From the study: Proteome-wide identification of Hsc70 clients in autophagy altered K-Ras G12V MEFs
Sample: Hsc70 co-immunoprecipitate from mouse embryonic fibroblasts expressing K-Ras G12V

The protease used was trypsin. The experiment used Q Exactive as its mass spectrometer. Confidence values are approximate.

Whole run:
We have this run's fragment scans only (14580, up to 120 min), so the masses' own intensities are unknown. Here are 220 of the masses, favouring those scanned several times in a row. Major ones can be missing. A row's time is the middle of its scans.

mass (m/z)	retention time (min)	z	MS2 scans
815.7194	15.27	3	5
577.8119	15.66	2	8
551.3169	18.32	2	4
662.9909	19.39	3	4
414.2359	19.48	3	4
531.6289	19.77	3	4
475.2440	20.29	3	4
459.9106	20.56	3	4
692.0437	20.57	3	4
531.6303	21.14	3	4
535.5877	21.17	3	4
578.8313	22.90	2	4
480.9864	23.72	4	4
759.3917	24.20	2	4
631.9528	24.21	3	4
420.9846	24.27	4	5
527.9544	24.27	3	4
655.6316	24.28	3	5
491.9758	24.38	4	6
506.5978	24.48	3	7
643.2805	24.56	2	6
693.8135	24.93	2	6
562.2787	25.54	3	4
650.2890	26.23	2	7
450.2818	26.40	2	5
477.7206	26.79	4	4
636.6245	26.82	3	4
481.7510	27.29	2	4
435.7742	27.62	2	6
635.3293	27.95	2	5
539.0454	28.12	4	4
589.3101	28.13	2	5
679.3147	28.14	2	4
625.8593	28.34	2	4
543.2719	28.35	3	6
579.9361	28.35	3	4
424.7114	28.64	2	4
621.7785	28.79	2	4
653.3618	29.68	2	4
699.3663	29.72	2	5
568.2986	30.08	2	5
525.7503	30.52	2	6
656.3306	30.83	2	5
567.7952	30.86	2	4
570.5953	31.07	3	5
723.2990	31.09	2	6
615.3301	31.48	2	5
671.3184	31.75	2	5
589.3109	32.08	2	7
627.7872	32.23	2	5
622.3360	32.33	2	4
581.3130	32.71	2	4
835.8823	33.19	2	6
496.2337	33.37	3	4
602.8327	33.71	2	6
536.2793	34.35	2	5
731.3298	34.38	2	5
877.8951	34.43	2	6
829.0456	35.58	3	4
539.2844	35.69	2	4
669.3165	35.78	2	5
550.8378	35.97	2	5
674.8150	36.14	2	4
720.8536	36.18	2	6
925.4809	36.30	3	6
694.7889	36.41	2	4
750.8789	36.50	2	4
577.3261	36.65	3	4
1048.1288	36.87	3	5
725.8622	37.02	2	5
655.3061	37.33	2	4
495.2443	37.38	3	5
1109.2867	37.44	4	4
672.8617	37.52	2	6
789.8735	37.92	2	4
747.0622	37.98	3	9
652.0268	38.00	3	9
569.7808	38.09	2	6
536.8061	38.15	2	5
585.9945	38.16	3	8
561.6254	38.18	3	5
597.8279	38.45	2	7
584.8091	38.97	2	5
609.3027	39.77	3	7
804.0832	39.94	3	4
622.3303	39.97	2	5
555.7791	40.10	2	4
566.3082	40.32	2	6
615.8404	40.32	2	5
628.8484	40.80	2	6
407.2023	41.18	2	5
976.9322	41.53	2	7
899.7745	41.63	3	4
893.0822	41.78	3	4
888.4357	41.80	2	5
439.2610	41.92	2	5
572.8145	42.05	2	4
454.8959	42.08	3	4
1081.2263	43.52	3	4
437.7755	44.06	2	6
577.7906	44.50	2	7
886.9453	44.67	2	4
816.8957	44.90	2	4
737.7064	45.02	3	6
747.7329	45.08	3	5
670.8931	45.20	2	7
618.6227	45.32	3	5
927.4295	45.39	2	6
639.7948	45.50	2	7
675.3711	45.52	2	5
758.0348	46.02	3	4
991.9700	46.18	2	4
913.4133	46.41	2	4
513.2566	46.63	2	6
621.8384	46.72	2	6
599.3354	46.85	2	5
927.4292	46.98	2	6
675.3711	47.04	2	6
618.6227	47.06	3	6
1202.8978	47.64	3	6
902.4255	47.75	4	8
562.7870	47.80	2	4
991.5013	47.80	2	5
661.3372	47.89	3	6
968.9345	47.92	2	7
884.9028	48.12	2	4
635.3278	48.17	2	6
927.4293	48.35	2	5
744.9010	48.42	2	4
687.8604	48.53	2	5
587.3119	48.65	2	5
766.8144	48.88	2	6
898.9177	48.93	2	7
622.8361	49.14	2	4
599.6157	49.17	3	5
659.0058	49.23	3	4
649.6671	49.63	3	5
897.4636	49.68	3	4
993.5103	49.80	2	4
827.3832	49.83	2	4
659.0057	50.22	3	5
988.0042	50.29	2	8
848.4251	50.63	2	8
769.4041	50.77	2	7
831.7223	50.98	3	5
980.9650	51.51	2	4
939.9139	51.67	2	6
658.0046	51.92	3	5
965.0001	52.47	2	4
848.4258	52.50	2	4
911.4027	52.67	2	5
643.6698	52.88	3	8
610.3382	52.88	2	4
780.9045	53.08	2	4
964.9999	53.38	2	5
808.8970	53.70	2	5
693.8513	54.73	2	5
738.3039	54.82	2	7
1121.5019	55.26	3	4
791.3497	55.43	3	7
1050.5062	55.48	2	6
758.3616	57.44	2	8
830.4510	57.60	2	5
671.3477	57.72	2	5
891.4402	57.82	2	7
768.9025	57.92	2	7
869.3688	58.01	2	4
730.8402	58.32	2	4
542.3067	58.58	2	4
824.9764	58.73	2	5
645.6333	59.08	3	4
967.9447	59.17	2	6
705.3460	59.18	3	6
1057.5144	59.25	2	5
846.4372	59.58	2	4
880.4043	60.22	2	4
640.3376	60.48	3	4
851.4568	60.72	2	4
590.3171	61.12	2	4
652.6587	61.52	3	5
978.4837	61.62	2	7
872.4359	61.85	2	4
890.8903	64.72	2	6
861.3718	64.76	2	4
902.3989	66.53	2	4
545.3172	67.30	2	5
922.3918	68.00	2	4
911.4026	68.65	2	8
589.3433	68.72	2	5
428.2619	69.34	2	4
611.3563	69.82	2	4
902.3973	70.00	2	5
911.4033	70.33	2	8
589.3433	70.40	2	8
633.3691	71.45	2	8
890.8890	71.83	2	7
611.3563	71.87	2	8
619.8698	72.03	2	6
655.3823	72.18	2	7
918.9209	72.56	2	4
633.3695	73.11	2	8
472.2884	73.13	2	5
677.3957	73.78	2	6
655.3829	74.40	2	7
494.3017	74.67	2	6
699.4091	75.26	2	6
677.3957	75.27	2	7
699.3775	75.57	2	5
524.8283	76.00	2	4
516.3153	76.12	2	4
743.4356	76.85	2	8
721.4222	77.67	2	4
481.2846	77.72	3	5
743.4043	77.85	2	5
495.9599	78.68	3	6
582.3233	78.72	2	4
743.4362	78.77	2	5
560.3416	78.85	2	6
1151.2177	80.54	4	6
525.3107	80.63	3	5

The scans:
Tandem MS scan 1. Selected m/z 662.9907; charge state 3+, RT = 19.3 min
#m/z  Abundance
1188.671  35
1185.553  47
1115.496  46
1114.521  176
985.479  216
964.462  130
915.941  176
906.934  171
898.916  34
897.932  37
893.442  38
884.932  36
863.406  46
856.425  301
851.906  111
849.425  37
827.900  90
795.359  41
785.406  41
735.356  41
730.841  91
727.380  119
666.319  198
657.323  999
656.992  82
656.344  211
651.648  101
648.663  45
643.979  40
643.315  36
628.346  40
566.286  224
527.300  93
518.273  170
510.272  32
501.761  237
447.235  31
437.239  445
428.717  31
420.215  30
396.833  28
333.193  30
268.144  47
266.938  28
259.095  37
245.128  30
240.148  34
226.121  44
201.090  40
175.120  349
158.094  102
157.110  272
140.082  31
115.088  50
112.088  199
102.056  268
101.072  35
Candidate: RQLEEAEEEAQRANASR 99%
Protein: Myosin-9 (Myh9, Q8VDD5)
Labelled peaks: 101.072 imm(Q), 102.056 imm(E), 112.088 imm(R-17), 157.110 y1-18, 158.094 y1-17, 175.120 y1, 201.090 int EA, 245.128 y2-17, 259.095 int EE, 268.144 b2-17, 333.193 y3, 428.717 b7^2+, 437.239 y8^2+, 447.235 y4, 501.761 y9^2+, 510.272 b4-17, 518.273 y5, 527.300 b4, 566.286 y10^2+, 628.346 a5, 656.344 b5, 656.992 prec-18^3+, 657.323 prec-17^3+, 666.319 y12^2+, 727.380 b6, 730.841 y13^2+, 735.356 b12^2+, 785.406 y7-17, 795.359 y14^2+, 827.900 b14^2+, 851.906 y15^2+, 856.425 b7, 863.406 b15^2+, 897.932 b16-18^2+, 906.934 b16^2+, 915.941 y16^2+, 985.479 y9-17, 1114.521 b9, 1185.553 b10

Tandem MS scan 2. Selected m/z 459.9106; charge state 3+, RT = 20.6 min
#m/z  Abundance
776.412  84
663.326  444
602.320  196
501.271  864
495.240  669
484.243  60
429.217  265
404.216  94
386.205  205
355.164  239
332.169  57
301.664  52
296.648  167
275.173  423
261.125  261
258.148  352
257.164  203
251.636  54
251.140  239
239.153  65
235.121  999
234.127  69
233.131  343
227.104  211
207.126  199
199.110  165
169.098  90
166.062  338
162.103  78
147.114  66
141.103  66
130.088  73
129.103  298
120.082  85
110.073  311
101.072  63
Candidate: PHPYPALTPEQK 99%
Protein: Fructose-bisphosphate aldolase A (Aldoa, P05064)
Labelled peaks: 101.072 imm(Q), 110.073 imm(H), 129.103 y1-18, 130.088 y1-17, 141.103 int PA-28, 147.114 y1, 169.098 int PA, 199.110 int TP, 207.126 a2, 227.104 int PE, 233.131 int PY-28, 235.121 b2, 251.140 y4^2+, 257.164 y2-18, 258.148 y2-17, 261.125 int PY, 275.173 y2, 296.648 b5^2+, 301.664 y5^2+, 332.169 b3, 355.164 int PEQ, 386.205 y3-18, 404.216 y3, 429.217 int PYPA, 484.243 y4-17, 495.240 b4, 501.271 y4, 602.320 y5, 663.326 b6, 776.412 b7

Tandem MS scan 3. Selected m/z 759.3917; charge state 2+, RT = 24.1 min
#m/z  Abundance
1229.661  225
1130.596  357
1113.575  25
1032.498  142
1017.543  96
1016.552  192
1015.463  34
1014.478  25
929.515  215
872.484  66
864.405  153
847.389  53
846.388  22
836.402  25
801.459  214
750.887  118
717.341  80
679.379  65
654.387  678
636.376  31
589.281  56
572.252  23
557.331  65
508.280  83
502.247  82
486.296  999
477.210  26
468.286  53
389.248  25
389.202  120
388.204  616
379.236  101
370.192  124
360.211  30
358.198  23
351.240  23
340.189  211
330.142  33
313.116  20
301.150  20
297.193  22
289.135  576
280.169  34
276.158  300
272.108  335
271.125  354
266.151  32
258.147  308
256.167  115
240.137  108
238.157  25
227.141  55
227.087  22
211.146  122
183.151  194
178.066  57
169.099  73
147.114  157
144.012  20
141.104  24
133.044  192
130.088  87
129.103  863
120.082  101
Candidate: C(+57.02)KVNSGAFPAPIEK 99%
Labelled peaks: 120.082 imm(F), 129.103 y1-18, 130.088 y1-17, 133.044 a1, 141.104 int PA-28, 147.114 y1, 169.099 int PA, 183.151 int PI-28, 211.146 int PI, 258.147 y2-18, 266.151 int PAP, 271.125 b2-18, 272.108 b2-17, 276.158 y2, 289.135 b2, 330.142 int NSGA, 340.189 int PIE, 360.211 a3, 370.192 b3-18, 379.236 int PAPI, 388.204 b3, 468.286 y4-18, 486.296 y4, 502.247 b4, 508.280 int PAPIE, 557.331 y5, 572.252 b5-17, 589.281 b5, 636.376 y6-18, 654.387 y6, 679.379 y13^2+, 717.341 b7, 750.887 prec-17^2+, 801.459 y7, 847.389 b8-17, 864.405 b8, 929.515 y9, 1016.552 y10, 1032.498 b10, 1113.575 y11-17, 1130.596 y11, 1229.661 y12

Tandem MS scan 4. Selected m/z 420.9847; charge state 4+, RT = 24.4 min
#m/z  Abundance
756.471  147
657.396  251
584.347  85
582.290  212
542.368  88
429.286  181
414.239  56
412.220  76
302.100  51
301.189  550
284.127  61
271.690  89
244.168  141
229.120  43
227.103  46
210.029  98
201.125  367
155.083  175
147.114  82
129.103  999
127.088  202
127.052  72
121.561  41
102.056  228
Candidate: VEGDIKGPEVDIKGPK 45%; else VEGDLKGPEVDIKGPK 45%
Mass alone cannot separate the I and L versions.
Protein: AHNAK nucleoprotein (Ahnak, E9Q616)
Labelled peaks, assuming the first: 102.056 imm(E), 127.088 int GP-28, 129.103 y1-18, 147.114 y1, 155.083 int GP, 201.125 a2, 227.103 int PE, 229.120 b2, 244.168 y2, 271.690 y5^2+, 284.127 int GPE, 301.189 y3, 302.100 int EGD, 412.220 int KGPE, 414.239 int GDIK, 429.286 y4, 542.368 y5, 584.347 y11^2+, 657.396 y6, 756.471 y7

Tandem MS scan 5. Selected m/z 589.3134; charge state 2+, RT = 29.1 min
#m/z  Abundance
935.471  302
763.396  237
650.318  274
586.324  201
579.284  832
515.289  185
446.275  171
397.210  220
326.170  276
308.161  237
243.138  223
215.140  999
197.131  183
Candidate: EITALAPSTM(+15.99)K 90%
Protein: Actin, cytoplasmic 1 (Actb, P60710) (or a close relative)
Labelled peaks: 215.140 a2, 243.138 b2, 326.170 b3-18, 397.210 b4-18, 579.284 y5, 586.324 y6-64, 650.318 y6, 763.396 y7, 935.471 y9

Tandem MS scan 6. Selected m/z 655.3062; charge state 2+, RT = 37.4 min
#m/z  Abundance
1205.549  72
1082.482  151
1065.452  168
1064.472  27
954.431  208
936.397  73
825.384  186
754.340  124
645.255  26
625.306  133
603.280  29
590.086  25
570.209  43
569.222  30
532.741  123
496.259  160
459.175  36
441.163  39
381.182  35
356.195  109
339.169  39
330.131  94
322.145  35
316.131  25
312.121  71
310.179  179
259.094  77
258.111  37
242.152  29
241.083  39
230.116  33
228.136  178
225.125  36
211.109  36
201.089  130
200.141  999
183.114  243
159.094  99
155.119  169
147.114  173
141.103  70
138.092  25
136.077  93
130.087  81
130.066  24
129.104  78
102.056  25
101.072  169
Candidate: NLQEAEEWYK 99%
Protein: Vimentin (Vim, P20152) (or a close relative)
Labelled peaks: 101.072 imm(Q), 102.056 imm(E), 129.104 y1-18, 130.087 y1-17, 136.077 imm(Y), 147.114 y1, 159.094 imm(W), 200.141 a2, 201.089 int EA, 211.109 b2-17, 228.136 b2, 230.116 int QE-28, 241.083 int EE-18, 242.152 int LQ, 258.111 int QE, 259.094 int EE, 310.179 y2, 312.121 int EAE-18, 316.131 int EW, 330.131 int EAE, 339.169 b3-17, 356.195 b3, 459.175 int EAEE, 496.259 y3, 532.741 y8-18^2+, 625.306 y4, 754.340 y5, 825.384 y6, 954.431 y7, 1064.472 y8-18, 1065.452 y8-17, 1082.482 y8

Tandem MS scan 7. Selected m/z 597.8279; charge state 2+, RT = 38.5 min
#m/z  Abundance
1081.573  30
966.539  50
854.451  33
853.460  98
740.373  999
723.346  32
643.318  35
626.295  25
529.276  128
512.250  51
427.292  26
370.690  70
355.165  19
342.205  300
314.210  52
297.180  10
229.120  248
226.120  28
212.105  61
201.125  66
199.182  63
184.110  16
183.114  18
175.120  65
Candidate: IDIIPNPQER 99%
Protein: Heat shock protein HSP 90-beta (Hsp90ab1, P11499)
Labelled peaks: 175.120 y1, 184.110 int PN-28, 201.125 a2, 212.105 int PN, 226.120 int PQ, 229.120 b2, 314.210 a3, 342.205 b3, 355.165 int PQE, 370.690 y6^2+, 512.250 y4-17, 529.276 y4, 626.295 y5-17, 643.318 y5, 723.346 y6-17, 740.373 y6, 853.460 y7, 966.539 y8, 1081.573 y9

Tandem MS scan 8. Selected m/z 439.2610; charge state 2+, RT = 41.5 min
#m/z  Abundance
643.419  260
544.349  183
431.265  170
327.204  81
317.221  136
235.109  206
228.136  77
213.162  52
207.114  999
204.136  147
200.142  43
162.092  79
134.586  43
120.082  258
Candidate: SFVLNLGK 99%
Protein: Galectin-1 (Lgals1, P16045)
Labelled peaks: 120.082 imm(F), 200.142 int LN-28, 204.136 y2, 207.114 a2, 213.162 int VL, 228.136 int LN, 235.109 b2, 317.221 y3, 327.204 int VLN, 431.265 y4, 544.349 y5, 643.419 y6

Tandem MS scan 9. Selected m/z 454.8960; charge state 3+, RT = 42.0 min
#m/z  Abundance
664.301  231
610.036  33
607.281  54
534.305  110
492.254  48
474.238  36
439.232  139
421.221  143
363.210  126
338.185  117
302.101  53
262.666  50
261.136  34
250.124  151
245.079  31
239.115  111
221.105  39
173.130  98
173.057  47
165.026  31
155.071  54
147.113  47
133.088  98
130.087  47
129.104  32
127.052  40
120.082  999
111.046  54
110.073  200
Candidate: SLHTLFGDELCK 99%
Protein: Albumin (ALB, P02769, Bos taurus), a common contaminant
Labelled peaks: 110.073 imm(H), 120.082 imm(F), 129.104 y1-18, 130.087 y1-17, 147.113 y1, 173.057 int GD, 173.130 a2, 221.105 int HT-18, 239.115 int HT, 245.079 int DE, 250.124 y2, 302.101 int GDE, 338.185 b3, 363.210 y3, 421.221 b4-18, 439.232 b4, 474.238 y4-18, 492.254 y4, 534.305 b5-18, 607.281 y5, 664.301 y6

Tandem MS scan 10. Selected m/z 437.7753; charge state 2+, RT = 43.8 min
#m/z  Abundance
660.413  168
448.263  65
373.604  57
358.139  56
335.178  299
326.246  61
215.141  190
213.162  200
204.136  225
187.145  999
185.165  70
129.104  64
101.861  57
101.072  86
Candidate: TLVLLMGK 99%
Protein: Profilin-1 (Pfn1, P62962)
Labelled peaks: 129.104 y1-18, 185.165 int LV-28, 187.145 a2, 204.136 y2, 213.162 int LV, 215.141 b2, 326.246 int LVL, 335.178 y3, 448.263 y4, 660.413 y6

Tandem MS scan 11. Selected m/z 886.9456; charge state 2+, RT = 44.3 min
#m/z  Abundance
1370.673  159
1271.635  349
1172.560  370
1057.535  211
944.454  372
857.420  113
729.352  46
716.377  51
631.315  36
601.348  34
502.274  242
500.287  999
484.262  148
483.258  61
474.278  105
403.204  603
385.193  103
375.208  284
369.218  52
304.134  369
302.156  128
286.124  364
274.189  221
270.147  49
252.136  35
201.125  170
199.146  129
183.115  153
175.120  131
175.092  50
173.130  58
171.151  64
Candidate: VTCVVVDISQNDPEVR 99%
Labelled peaks: 171.151 int VV-28, 173.130 a2, 175.120 y1, 183.115 b2-18, 199.146 int VV, 201.125 b2, 274.189 y2, 286.124 b3-18, 302.156 int CVV, 304.134 b3, 375.208 a4, 385.193 b4-18, 403.204 b4, 474.278 a5, 483.258 y4-17, 484.262 b5-18, 500.287 y4, 502.274 b5, 601.348 b6, 716.377 b7, 729.352 y6, 857.420 y7, 944.454 y8, 1057.535 y9, 1172.560 y10, 1271.635 y11, 1370.673 b13

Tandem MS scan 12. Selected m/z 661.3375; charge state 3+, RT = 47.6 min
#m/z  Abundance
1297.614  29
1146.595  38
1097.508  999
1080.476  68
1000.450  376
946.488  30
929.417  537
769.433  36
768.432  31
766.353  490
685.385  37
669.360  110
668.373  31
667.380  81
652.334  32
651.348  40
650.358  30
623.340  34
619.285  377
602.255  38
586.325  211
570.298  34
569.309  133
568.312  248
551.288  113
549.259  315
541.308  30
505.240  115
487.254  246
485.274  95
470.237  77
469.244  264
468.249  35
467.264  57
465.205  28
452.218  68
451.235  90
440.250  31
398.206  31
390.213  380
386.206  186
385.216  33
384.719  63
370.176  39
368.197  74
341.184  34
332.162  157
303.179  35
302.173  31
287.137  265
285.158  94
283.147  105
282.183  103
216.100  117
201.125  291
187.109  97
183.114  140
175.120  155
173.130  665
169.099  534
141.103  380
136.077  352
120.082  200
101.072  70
Candidate: TVTNAVVTVPAYFNDSQR 99%
Protein: Heat shock cognate 71 kDa protein (Hspa8, P63017)
Labelled peaks: 101.072 imm(Q), 120.082 imm(F), 136.077 imm(Y), 141.103 int PA-28, 169.099 int PA, 173.130 a2, 175.120 y1, 183.114 b2-18, 201.125 b2, 216.100 int TN, 285.158 int NAV, 287.137 int TNA, 302.173 b3, 303.179 y2, 332.162 int PAY, 386.206 int VTNA, 390.213 y3, 398.206 b4-18, 469.244 b5-18, 487.254 b5, 505.240 y4, 549.259 y9^2+, 568.312 b6-18, 586.325 b6, 602.255 y5-17, 619.285 y5, 667.380 b7-18, 766.353 y6, 768.432 b8-18, 929.417 y7, 1000.450 y8, 1080.476 y9-17, 1097.508 y9

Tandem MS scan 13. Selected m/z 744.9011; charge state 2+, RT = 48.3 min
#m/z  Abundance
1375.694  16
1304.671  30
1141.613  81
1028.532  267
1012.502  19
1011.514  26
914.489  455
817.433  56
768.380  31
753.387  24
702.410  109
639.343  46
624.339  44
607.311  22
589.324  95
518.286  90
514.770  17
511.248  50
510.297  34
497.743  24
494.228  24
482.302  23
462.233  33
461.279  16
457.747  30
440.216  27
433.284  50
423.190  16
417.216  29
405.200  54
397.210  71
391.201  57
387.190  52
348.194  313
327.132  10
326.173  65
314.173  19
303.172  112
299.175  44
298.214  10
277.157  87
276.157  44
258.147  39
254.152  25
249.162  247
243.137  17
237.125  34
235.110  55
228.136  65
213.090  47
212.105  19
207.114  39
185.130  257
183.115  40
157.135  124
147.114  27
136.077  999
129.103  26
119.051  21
Candidate: LAYINPDLALEEK 99%
Protein: Stress-induced-phosphoprotein 1 (Stip1, Q60864)
Labelled peaks: 129.103 y1-18, 136.077 imm(Y), 147.114 y1, 157.135 a2, 185.130 b2, 207.114 int AY-28, 212.105 int NP, 213.090 int PD, 228.136 int IN, 235.110 int AY, 243.137 int LE, 249.162 int YI-28, 258.147 y2-18, 276.157 y2, 277.157 int YI, 298.214 int LAL, 314.173 int ALE, 326.173 int PDL, 327.132 int NPD, 348.194 b3, 387.190 y3-18, 391.201 int YIN, 397.210 int PDLA, 405.200 y3, 433.284 a4, 440.216 int INPD, 457.747 y8^2+, 461.279 b4, 510.297 int PDLAL, 514.770 y9^2+, 518.286 y4, 589.324 y5, 639.343 int PDLALE, 702.410 y6, 817.433 y7, 914.489 y8, 1011.514 y9-17, 1028.532 y9, 1141.613 y10, 1304.671 y11

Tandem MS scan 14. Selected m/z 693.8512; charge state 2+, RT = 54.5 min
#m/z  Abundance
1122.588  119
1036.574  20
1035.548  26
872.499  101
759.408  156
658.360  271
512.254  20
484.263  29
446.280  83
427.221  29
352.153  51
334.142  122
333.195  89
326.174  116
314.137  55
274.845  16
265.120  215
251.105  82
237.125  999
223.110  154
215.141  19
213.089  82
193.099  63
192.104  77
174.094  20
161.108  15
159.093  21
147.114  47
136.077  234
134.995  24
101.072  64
Candidate: TYSYLTPDLWK 99%
Protein: Small ribosomal subunit protein uS5 (Rps2, P25444)
Labelled peaks: 136.077 imm(Y), 147.114 y1, 159.093 imm(W), 213.089 int PD, 215.141 int LT, 223.110 int YS-28, 237.125 a2, 251.105 int YS, 265.120 b2, 314.137 int TPD, 326.174 int PDL, 333.195 y2, 334.142 b3-18, 352.153 b3, 427.221 int LTPD, 446.280 y3, 512.254 int PDLW, 658.360 y5, 759.408 y6, 872.499 y7, 1122.588 y9

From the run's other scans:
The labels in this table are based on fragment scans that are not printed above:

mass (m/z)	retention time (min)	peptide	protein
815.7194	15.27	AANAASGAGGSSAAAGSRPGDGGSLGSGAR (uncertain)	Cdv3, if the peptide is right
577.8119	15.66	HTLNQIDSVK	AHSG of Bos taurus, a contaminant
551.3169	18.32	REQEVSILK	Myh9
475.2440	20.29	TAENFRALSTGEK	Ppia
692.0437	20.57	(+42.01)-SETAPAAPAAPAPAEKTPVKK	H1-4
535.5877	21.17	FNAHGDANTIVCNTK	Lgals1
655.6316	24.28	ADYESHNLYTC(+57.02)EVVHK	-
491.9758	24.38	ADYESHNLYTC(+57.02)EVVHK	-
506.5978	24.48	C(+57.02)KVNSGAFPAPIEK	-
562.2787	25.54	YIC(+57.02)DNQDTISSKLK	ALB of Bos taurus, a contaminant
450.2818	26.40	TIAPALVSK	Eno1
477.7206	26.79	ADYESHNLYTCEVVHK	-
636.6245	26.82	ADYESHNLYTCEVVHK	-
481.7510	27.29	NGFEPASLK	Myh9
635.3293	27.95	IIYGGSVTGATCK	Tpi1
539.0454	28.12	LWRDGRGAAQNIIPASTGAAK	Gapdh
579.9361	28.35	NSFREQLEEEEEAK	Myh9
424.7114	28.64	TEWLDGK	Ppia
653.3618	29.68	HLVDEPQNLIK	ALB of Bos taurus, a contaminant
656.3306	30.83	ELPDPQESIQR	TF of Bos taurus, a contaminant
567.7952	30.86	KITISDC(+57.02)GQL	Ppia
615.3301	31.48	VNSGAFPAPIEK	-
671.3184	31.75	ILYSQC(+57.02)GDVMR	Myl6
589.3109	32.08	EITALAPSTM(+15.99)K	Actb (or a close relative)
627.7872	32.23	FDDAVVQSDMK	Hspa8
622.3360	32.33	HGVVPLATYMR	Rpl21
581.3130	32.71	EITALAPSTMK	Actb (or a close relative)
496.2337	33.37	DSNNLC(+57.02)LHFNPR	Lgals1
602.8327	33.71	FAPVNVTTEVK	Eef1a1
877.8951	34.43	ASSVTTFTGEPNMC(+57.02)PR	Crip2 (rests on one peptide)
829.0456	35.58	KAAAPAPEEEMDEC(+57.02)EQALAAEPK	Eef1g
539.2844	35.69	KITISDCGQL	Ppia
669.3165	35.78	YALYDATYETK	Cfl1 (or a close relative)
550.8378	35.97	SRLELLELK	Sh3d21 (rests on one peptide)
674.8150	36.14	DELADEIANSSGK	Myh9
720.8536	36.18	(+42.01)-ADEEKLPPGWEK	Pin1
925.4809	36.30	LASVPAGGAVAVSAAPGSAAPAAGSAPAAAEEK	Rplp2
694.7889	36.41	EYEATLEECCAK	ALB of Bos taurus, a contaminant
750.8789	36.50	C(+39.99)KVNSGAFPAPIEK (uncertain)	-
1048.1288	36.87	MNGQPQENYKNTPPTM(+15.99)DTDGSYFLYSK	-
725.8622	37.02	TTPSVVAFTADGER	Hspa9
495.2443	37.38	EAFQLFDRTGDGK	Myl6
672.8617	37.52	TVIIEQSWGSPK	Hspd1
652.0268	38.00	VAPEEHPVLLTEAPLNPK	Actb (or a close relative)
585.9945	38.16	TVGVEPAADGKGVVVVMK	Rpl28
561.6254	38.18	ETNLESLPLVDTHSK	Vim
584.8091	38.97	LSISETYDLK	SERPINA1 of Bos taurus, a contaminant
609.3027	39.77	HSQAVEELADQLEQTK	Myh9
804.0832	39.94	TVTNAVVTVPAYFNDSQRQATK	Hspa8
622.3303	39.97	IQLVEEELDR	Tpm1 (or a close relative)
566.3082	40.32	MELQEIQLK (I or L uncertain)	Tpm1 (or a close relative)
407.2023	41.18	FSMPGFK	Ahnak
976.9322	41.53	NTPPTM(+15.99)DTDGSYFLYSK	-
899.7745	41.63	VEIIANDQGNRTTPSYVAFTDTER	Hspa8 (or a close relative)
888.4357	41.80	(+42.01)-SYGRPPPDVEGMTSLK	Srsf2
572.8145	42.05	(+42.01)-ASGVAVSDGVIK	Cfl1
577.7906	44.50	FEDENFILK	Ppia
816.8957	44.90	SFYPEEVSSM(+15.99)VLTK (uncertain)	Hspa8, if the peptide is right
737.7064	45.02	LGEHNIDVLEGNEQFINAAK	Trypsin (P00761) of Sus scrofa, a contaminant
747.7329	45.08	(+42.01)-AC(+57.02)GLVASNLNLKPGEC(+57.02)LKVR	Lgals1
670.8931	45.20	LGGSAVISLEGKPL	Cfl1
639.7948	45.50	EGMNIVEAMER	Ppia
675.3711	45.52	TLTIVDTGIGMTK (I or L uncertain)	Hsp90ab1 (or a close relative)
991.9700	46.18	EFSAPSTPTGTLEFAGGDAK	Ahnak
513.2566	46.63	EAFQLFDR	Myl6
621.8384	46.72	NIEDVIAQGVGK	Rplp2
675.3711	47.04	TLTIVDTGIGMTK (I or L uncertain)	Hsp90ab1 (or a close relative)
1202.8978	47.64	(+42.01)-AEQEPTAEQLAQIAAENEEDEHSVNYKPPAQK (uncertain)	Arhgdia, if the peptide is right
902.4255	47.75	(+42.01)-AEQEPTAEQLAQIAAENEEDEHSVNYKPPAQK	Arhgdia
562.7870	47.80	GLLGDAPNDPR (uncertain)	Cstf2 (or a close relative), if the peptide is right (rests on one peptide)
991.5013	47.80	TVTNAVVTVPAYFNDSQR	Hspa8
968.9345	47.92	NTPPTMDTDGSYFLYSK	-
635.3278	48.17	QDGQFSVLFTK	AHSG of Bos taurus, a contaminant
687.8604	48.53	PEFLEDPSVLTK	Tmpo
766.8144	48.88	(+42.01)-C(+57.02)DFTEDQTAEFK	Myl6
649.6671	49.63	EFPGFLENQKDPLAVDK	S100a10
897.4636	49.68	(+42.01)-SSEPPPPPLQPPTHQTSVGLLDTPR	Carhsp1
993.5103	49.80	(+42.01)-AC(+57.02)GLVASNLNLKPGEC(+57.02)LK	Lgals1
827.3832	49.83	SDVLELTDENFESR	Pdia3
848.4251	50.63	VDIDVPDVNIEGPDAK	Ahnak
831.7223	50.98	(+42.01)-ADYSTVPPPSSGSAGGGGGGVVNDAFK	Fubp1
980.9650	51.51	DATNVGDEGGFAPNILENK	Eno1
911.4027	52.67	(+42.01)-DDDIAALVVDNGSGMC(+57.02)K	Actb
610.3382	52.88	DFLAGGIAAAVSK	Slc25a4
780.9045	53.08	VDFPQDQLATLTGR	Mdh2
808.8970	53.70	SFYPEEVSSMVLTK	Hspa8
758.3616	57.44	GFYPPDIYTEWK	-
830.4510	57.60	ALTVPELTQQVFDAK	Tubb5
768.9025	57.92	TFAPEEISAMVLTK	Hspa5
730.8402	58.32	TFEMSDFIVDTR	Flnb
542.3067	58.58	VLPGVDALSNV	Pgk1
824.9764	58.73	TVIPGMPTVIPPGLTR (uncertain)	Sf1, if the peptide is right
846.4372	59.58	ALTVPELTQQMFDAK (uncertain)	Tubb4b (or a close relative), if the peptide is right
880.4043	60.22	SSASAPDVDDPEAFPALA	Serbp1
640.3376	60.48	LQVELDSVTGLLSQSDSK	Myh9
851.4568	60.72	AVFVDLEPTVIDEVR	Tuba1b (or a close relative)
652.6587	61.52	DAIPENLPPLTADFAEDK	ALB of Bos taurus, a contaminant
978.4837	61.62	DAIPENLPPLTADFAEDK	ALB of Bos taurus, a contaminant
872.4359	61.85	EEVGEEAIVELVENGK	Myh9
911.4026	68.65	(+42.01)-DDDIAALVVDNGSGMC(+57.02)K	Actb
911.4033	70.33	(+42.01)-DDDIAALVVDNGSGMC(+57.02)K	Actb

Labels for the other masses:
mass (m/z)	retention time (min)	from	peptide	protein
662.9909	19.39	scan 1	RQLEEAEEEAQRANASR	Myh9
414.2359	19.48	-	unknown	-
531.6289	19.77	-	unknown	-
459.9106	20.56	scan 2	PHPYPALTPEQK	Aldoa
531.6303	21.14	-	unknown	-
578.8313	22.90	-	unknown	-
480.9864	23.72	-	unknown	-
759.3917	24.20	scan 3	C(+57.02)KVNSGAFPAPIEK	-
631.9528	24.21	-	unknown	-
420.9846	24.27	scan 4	VEGDIKGPEVDIKGPK (I or L uncertain)	Ahnak
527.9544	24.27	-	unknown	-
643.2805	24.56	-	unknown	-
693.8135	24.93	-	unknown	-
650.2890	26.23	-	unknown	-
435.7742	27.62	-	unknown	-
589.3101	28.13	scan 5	EITALAPSTM(+15.99)K	Actb (or a close relative)
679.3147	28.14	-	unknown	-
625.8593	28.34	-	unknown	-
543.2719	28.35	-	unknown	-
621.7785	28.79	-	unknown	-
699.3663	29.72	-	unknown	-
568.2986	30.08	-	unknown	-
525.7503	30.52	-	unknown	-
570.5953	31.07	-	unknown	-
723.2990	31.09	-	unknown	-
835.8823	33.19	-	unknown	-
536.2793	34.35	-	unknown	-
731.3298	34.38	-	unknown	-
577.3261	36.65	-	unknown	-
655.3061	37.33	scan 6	NLQEAEEWYK	Vim (or a close relative)
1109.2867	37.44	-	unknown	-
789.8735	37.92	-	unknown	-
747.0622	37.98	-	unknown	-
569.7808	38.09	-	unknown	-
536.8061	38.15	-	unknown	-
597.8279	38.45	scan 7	IDIIPNPQER	Hsp90ab1
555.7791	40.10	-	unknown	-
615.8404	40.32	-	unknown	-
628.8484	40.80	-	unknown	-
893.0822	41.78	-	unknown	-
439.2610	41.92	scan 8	SFVLNLGK	Lgals1
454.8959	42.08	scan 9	SLHTLFGDELCK	ALB of Bos taurus, a contaminant
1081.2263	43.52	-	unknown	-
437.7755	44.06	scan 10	TLVLLMGK	Pfn1
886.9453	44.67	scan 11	VTCVVVDISQNDPEVR	-
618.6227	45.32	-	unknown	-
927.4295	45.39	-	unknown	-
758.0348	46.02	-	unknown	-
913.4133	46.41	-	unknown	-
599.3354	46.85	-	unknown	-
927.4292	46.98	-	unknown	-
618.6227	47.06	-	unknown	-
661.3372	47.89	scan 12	TVTNAVVTVPAYFNDSQR	Hspa8
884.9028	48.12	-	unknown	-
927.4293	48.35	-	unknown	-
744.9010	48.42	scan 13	LAYINPDLALEEK	Stip1
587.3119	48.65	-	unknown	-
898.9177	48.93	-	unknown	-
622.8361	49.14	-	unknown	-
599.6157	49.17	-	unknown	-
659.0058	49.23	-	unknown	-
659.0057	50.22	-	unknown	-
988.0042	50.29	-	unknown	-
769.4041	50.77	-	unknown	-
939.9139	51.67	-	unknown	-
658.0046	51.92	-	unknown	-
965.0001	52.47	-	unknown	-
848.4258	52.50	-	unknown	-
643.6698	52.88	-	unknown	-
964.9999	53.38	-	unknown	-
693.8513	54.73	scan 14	TYSYLTPDLWK	Rps2
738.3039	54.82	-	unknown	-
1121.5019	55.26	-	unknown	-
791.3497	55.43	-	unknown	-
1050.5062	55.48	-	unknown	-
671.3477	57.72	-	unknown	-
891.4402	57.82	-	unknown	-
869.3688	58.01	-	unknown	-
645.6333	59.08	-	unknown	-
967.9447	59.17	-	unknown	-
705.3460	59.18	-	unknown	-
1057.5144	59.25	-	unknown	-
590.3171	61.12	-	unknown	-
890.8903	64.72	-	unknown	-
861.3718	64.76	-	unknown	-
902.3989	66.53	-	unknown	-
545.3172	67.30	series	probably an ethoxylated polymer, in a series 44.026 Da apart in neutral mass	-
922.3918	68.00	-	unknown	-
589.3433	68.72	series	probably an ethoxylated polymer, in a series 44.026 Da apart in neutral mass	-
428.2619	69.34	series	probably an ethoxylated polymer, in a series 44.026 Da apart in neutral mass	-
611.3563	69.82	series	probably an ethoxylated polymer, in a series 44.026 Da apart in neutral mass	-
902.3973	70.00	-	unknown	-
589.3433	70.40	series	probably an ethoxylated polymer, in a series 44.026 Da apart in neutral mass	-
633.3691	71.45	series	probably an ethoxylated polymer, in a series 44.026 Da apart in neutral mass	-
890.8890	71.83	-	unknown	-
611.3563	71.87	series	probably an ethoxylated polymer, in a series 44.026 Da apart in neutral mass	-
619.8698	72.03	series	probably an ethoxylated polymer, in a series 44.026 Da apart in neutral mass	-
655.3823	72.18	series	probably an ethoxylated polymer, in a series 44.026 Da apart in neutral mass	-
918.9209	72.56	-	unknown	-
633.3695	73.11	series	probably an ethoxylated polymer, in a series 44.026 Da apart in neutral mass	-
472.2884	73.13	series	probably an ethoxylated polymer, in a series 44.026 Da apart in neutral mass	-
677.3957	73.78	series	probably an ethoxylated polymer, in a series 44.026 Da apart in neutral mass	-
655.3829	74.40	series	probably an ethoxylated polymer, in a series 44.026 Da apart in neutral mass	-
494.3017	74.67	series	probably an ethoxylated polymer, in a series 44.026 Da apart in neutral mass	-
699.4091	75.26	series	probably an ethoxylated polymer, in a series 44.026 Da apart in neutral mass	-
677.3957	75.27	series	probably an ethoxylated polymer, in a series 44.026 Da apart in neutral mass	-
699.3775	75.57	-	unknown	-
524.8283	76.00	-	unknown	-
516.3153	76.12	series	probably an ethoxylated polymer, in a series 44.026 Da apart in neutral mass	-
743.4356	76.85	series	probably an ethoxylated polymer, in a series 44.026 Da apart in neutral mass	-
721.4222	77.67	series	probably an ethoxylated polymer, in a series 44.026 Da apart in neutral mass	-
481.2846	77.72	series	probably an ethoxylated polymer, in a series 44.026 Da apart in neutral mass	-
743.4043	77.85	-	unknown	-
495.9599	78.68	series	probably an ethoxylated polymer, in a series 44.026 Da apart in neutral mass	-
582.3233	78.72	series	probably an ethoxylated polymer, in a series 44.026 Da apart in neutral mass	-
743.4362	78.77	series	probably an ethoxylated polymer, in a series 44.026 Da apart in neutral mass	-
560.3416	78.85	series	probably an ethoxylated polymer, in a series 44.026 Da apart in neutral mass	-
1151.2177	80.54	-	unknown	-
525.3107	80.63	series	probably an ethoxylated polymer, in a series 44.026 Da apart in neutral mass	-

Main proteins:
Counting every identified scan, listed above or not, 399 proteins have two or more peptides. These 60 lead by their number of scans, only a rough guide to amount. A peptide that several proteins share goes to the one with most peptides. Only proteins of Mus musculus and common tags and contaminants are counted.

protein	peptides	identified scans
AHNAK nucleoprotein (Ahnak, E9Q616)	140	231
Myosin-9 (Myh9, Q8VDD5)	83	178
Heat shock cognate 71 kDa protein (Hspa8, P63017)	33	100
Albumin (ALB, P02769, Bos taurus), a common contaminant	40	86
Actin, cytoplasmic 1 (Actb, P60710)	19	85
Plectin (Plec, Q9QXS1)	60	70
Serotransferrin (TF, Q29443, Bos taurus), a common contaminant	27	53
Filamin-B (Flnb, Q80X90)	33	49
Protein disulfide-isomerase A3 (Pdia3, P27773)	22	39
Peptidyl-prolyl cis-trans isomerase A (Ppia, P17742)	12	38
Alpha-enolase (Eno1, P17182)	20	37
Vimentin (Vim, P20152)	20	35
Heat shock protein HSP 90-beta (Hsp90ab1, P11499)	14	35
Tropomyosin alpha-1 chain (Tpm1, P58771)	14	33
Myosin light polypeptide 6 (Myl6, Q60605)	10	33
Cofilin-1 (Cfl1, P18760)	13	32
Endoplasmic reticulum chaperone BiP (Hspa5, P20029)	17	31
Stress-70 protein, mitochondrial (Hspa9, P38647)	17	29
60 kDa heat shock protein, mitochondrial (Hspd1, P63038)	15	29
Moesin (Msn, P26041)	13	29
Elongation factor 1-alpha 1 (Eef1a1, P10126)	16	27
Filamin-A (Flna, Q8BTM8)	21	26
Alpha-2-HS-glycoprotein (AHSG, P12763, Bos taurus), a common contaminant	8	26
Phosphoglycerate kinase 1 (Pgk1, P09411)	14	25
Large ribosomal subunit protein P2 (Rplp2, P99027)	10	25
Polyadenylate-binding protein 1 (Pabpc1, P29341)	17	23
Myosin-10 (Myh10, Q61879)	17	23
Galectin-1 (Lgals1, P16045)	5	23
Histone H1.4 (H1-4, P43274)	12	22
D-3-phosphoglycerate dehydrogenase (Phgdh, Q61753)	15	21
Caveolae-associated protein 2 (Cavin2, Q63918)	13	20
Fructose-bisphosphate aldolase A (Aldoa, P05064)	12	20
Triosephosphate isomerase (Tpi1, P17751)	11	20
Glyceraldehyde-3-phosphate dehydrogenase (Gapdh, P16858)	9	20
Prelamin-A/C (Lmna, P48678)	15	19
Microtubule-associated protein 4 (Map4, P27546)	13	19
THO complex subunit 4 (Alyref, O08583)	4	19
A-kinase anchor protein 12 (Akap12, Q9WTQ5)	15	18
Heat shock 70 kDa protein 4 (Hspa4, Q61316)	15	18
Elongation factor 2 (Eef2, P58252)	13	18
Peroxiredoxin-1 (Prdx1, P35700)	10	18
Tubulin alpha-1B chain (Tuba1b, P05213) (or a close relative)	6	18
Rho GDP-dissociation inhibitor 1 (Arhgdia, Q99PT1)	5	18
10 kDa heat shock protein, mitochondrial (Hspe1, Q64433)	11	17
Nucleolin (Ncl, P09405)	11	17
Annexin A3 (Anxa3, O35639)	11	16
Pyruvate kinase PKM (Pkm, P52480)	10	16
Trypsin (P00761, Sus scrofa), a common contaminant	6	16
Stress-induced-phosphoprotein 1 (Stip1, Q60864)	13	15
Annexin A2 (Anxa2, P07356)	12	15
Tubulin beta-4B chain (Tubb4b, P68372)	10	15
Malate dehydrogenase, mitochondrial (Mdh2, P08249)	10	15
Talin-1 (Tln1, P26039)	14	14
PDZ and LIM domain protein 1 (Pdlim1, O70400)	11	14
Histone H1.5 (H1-5, P43276)	9	14
Ig gamma-1 chain C region, membrane-bound form (Ighg1, P01869)	5	14
Far upstream element-binding protein 2 (Khsrp, Q3U0V1)	10	13
Gelsolin (Gsn, P13020)	9	13
Small ribosomal subunit protein eS19 (Rps19, Q9CZX8)	9	13
Endoplasmin (Hsp90b1, P08113)	9	13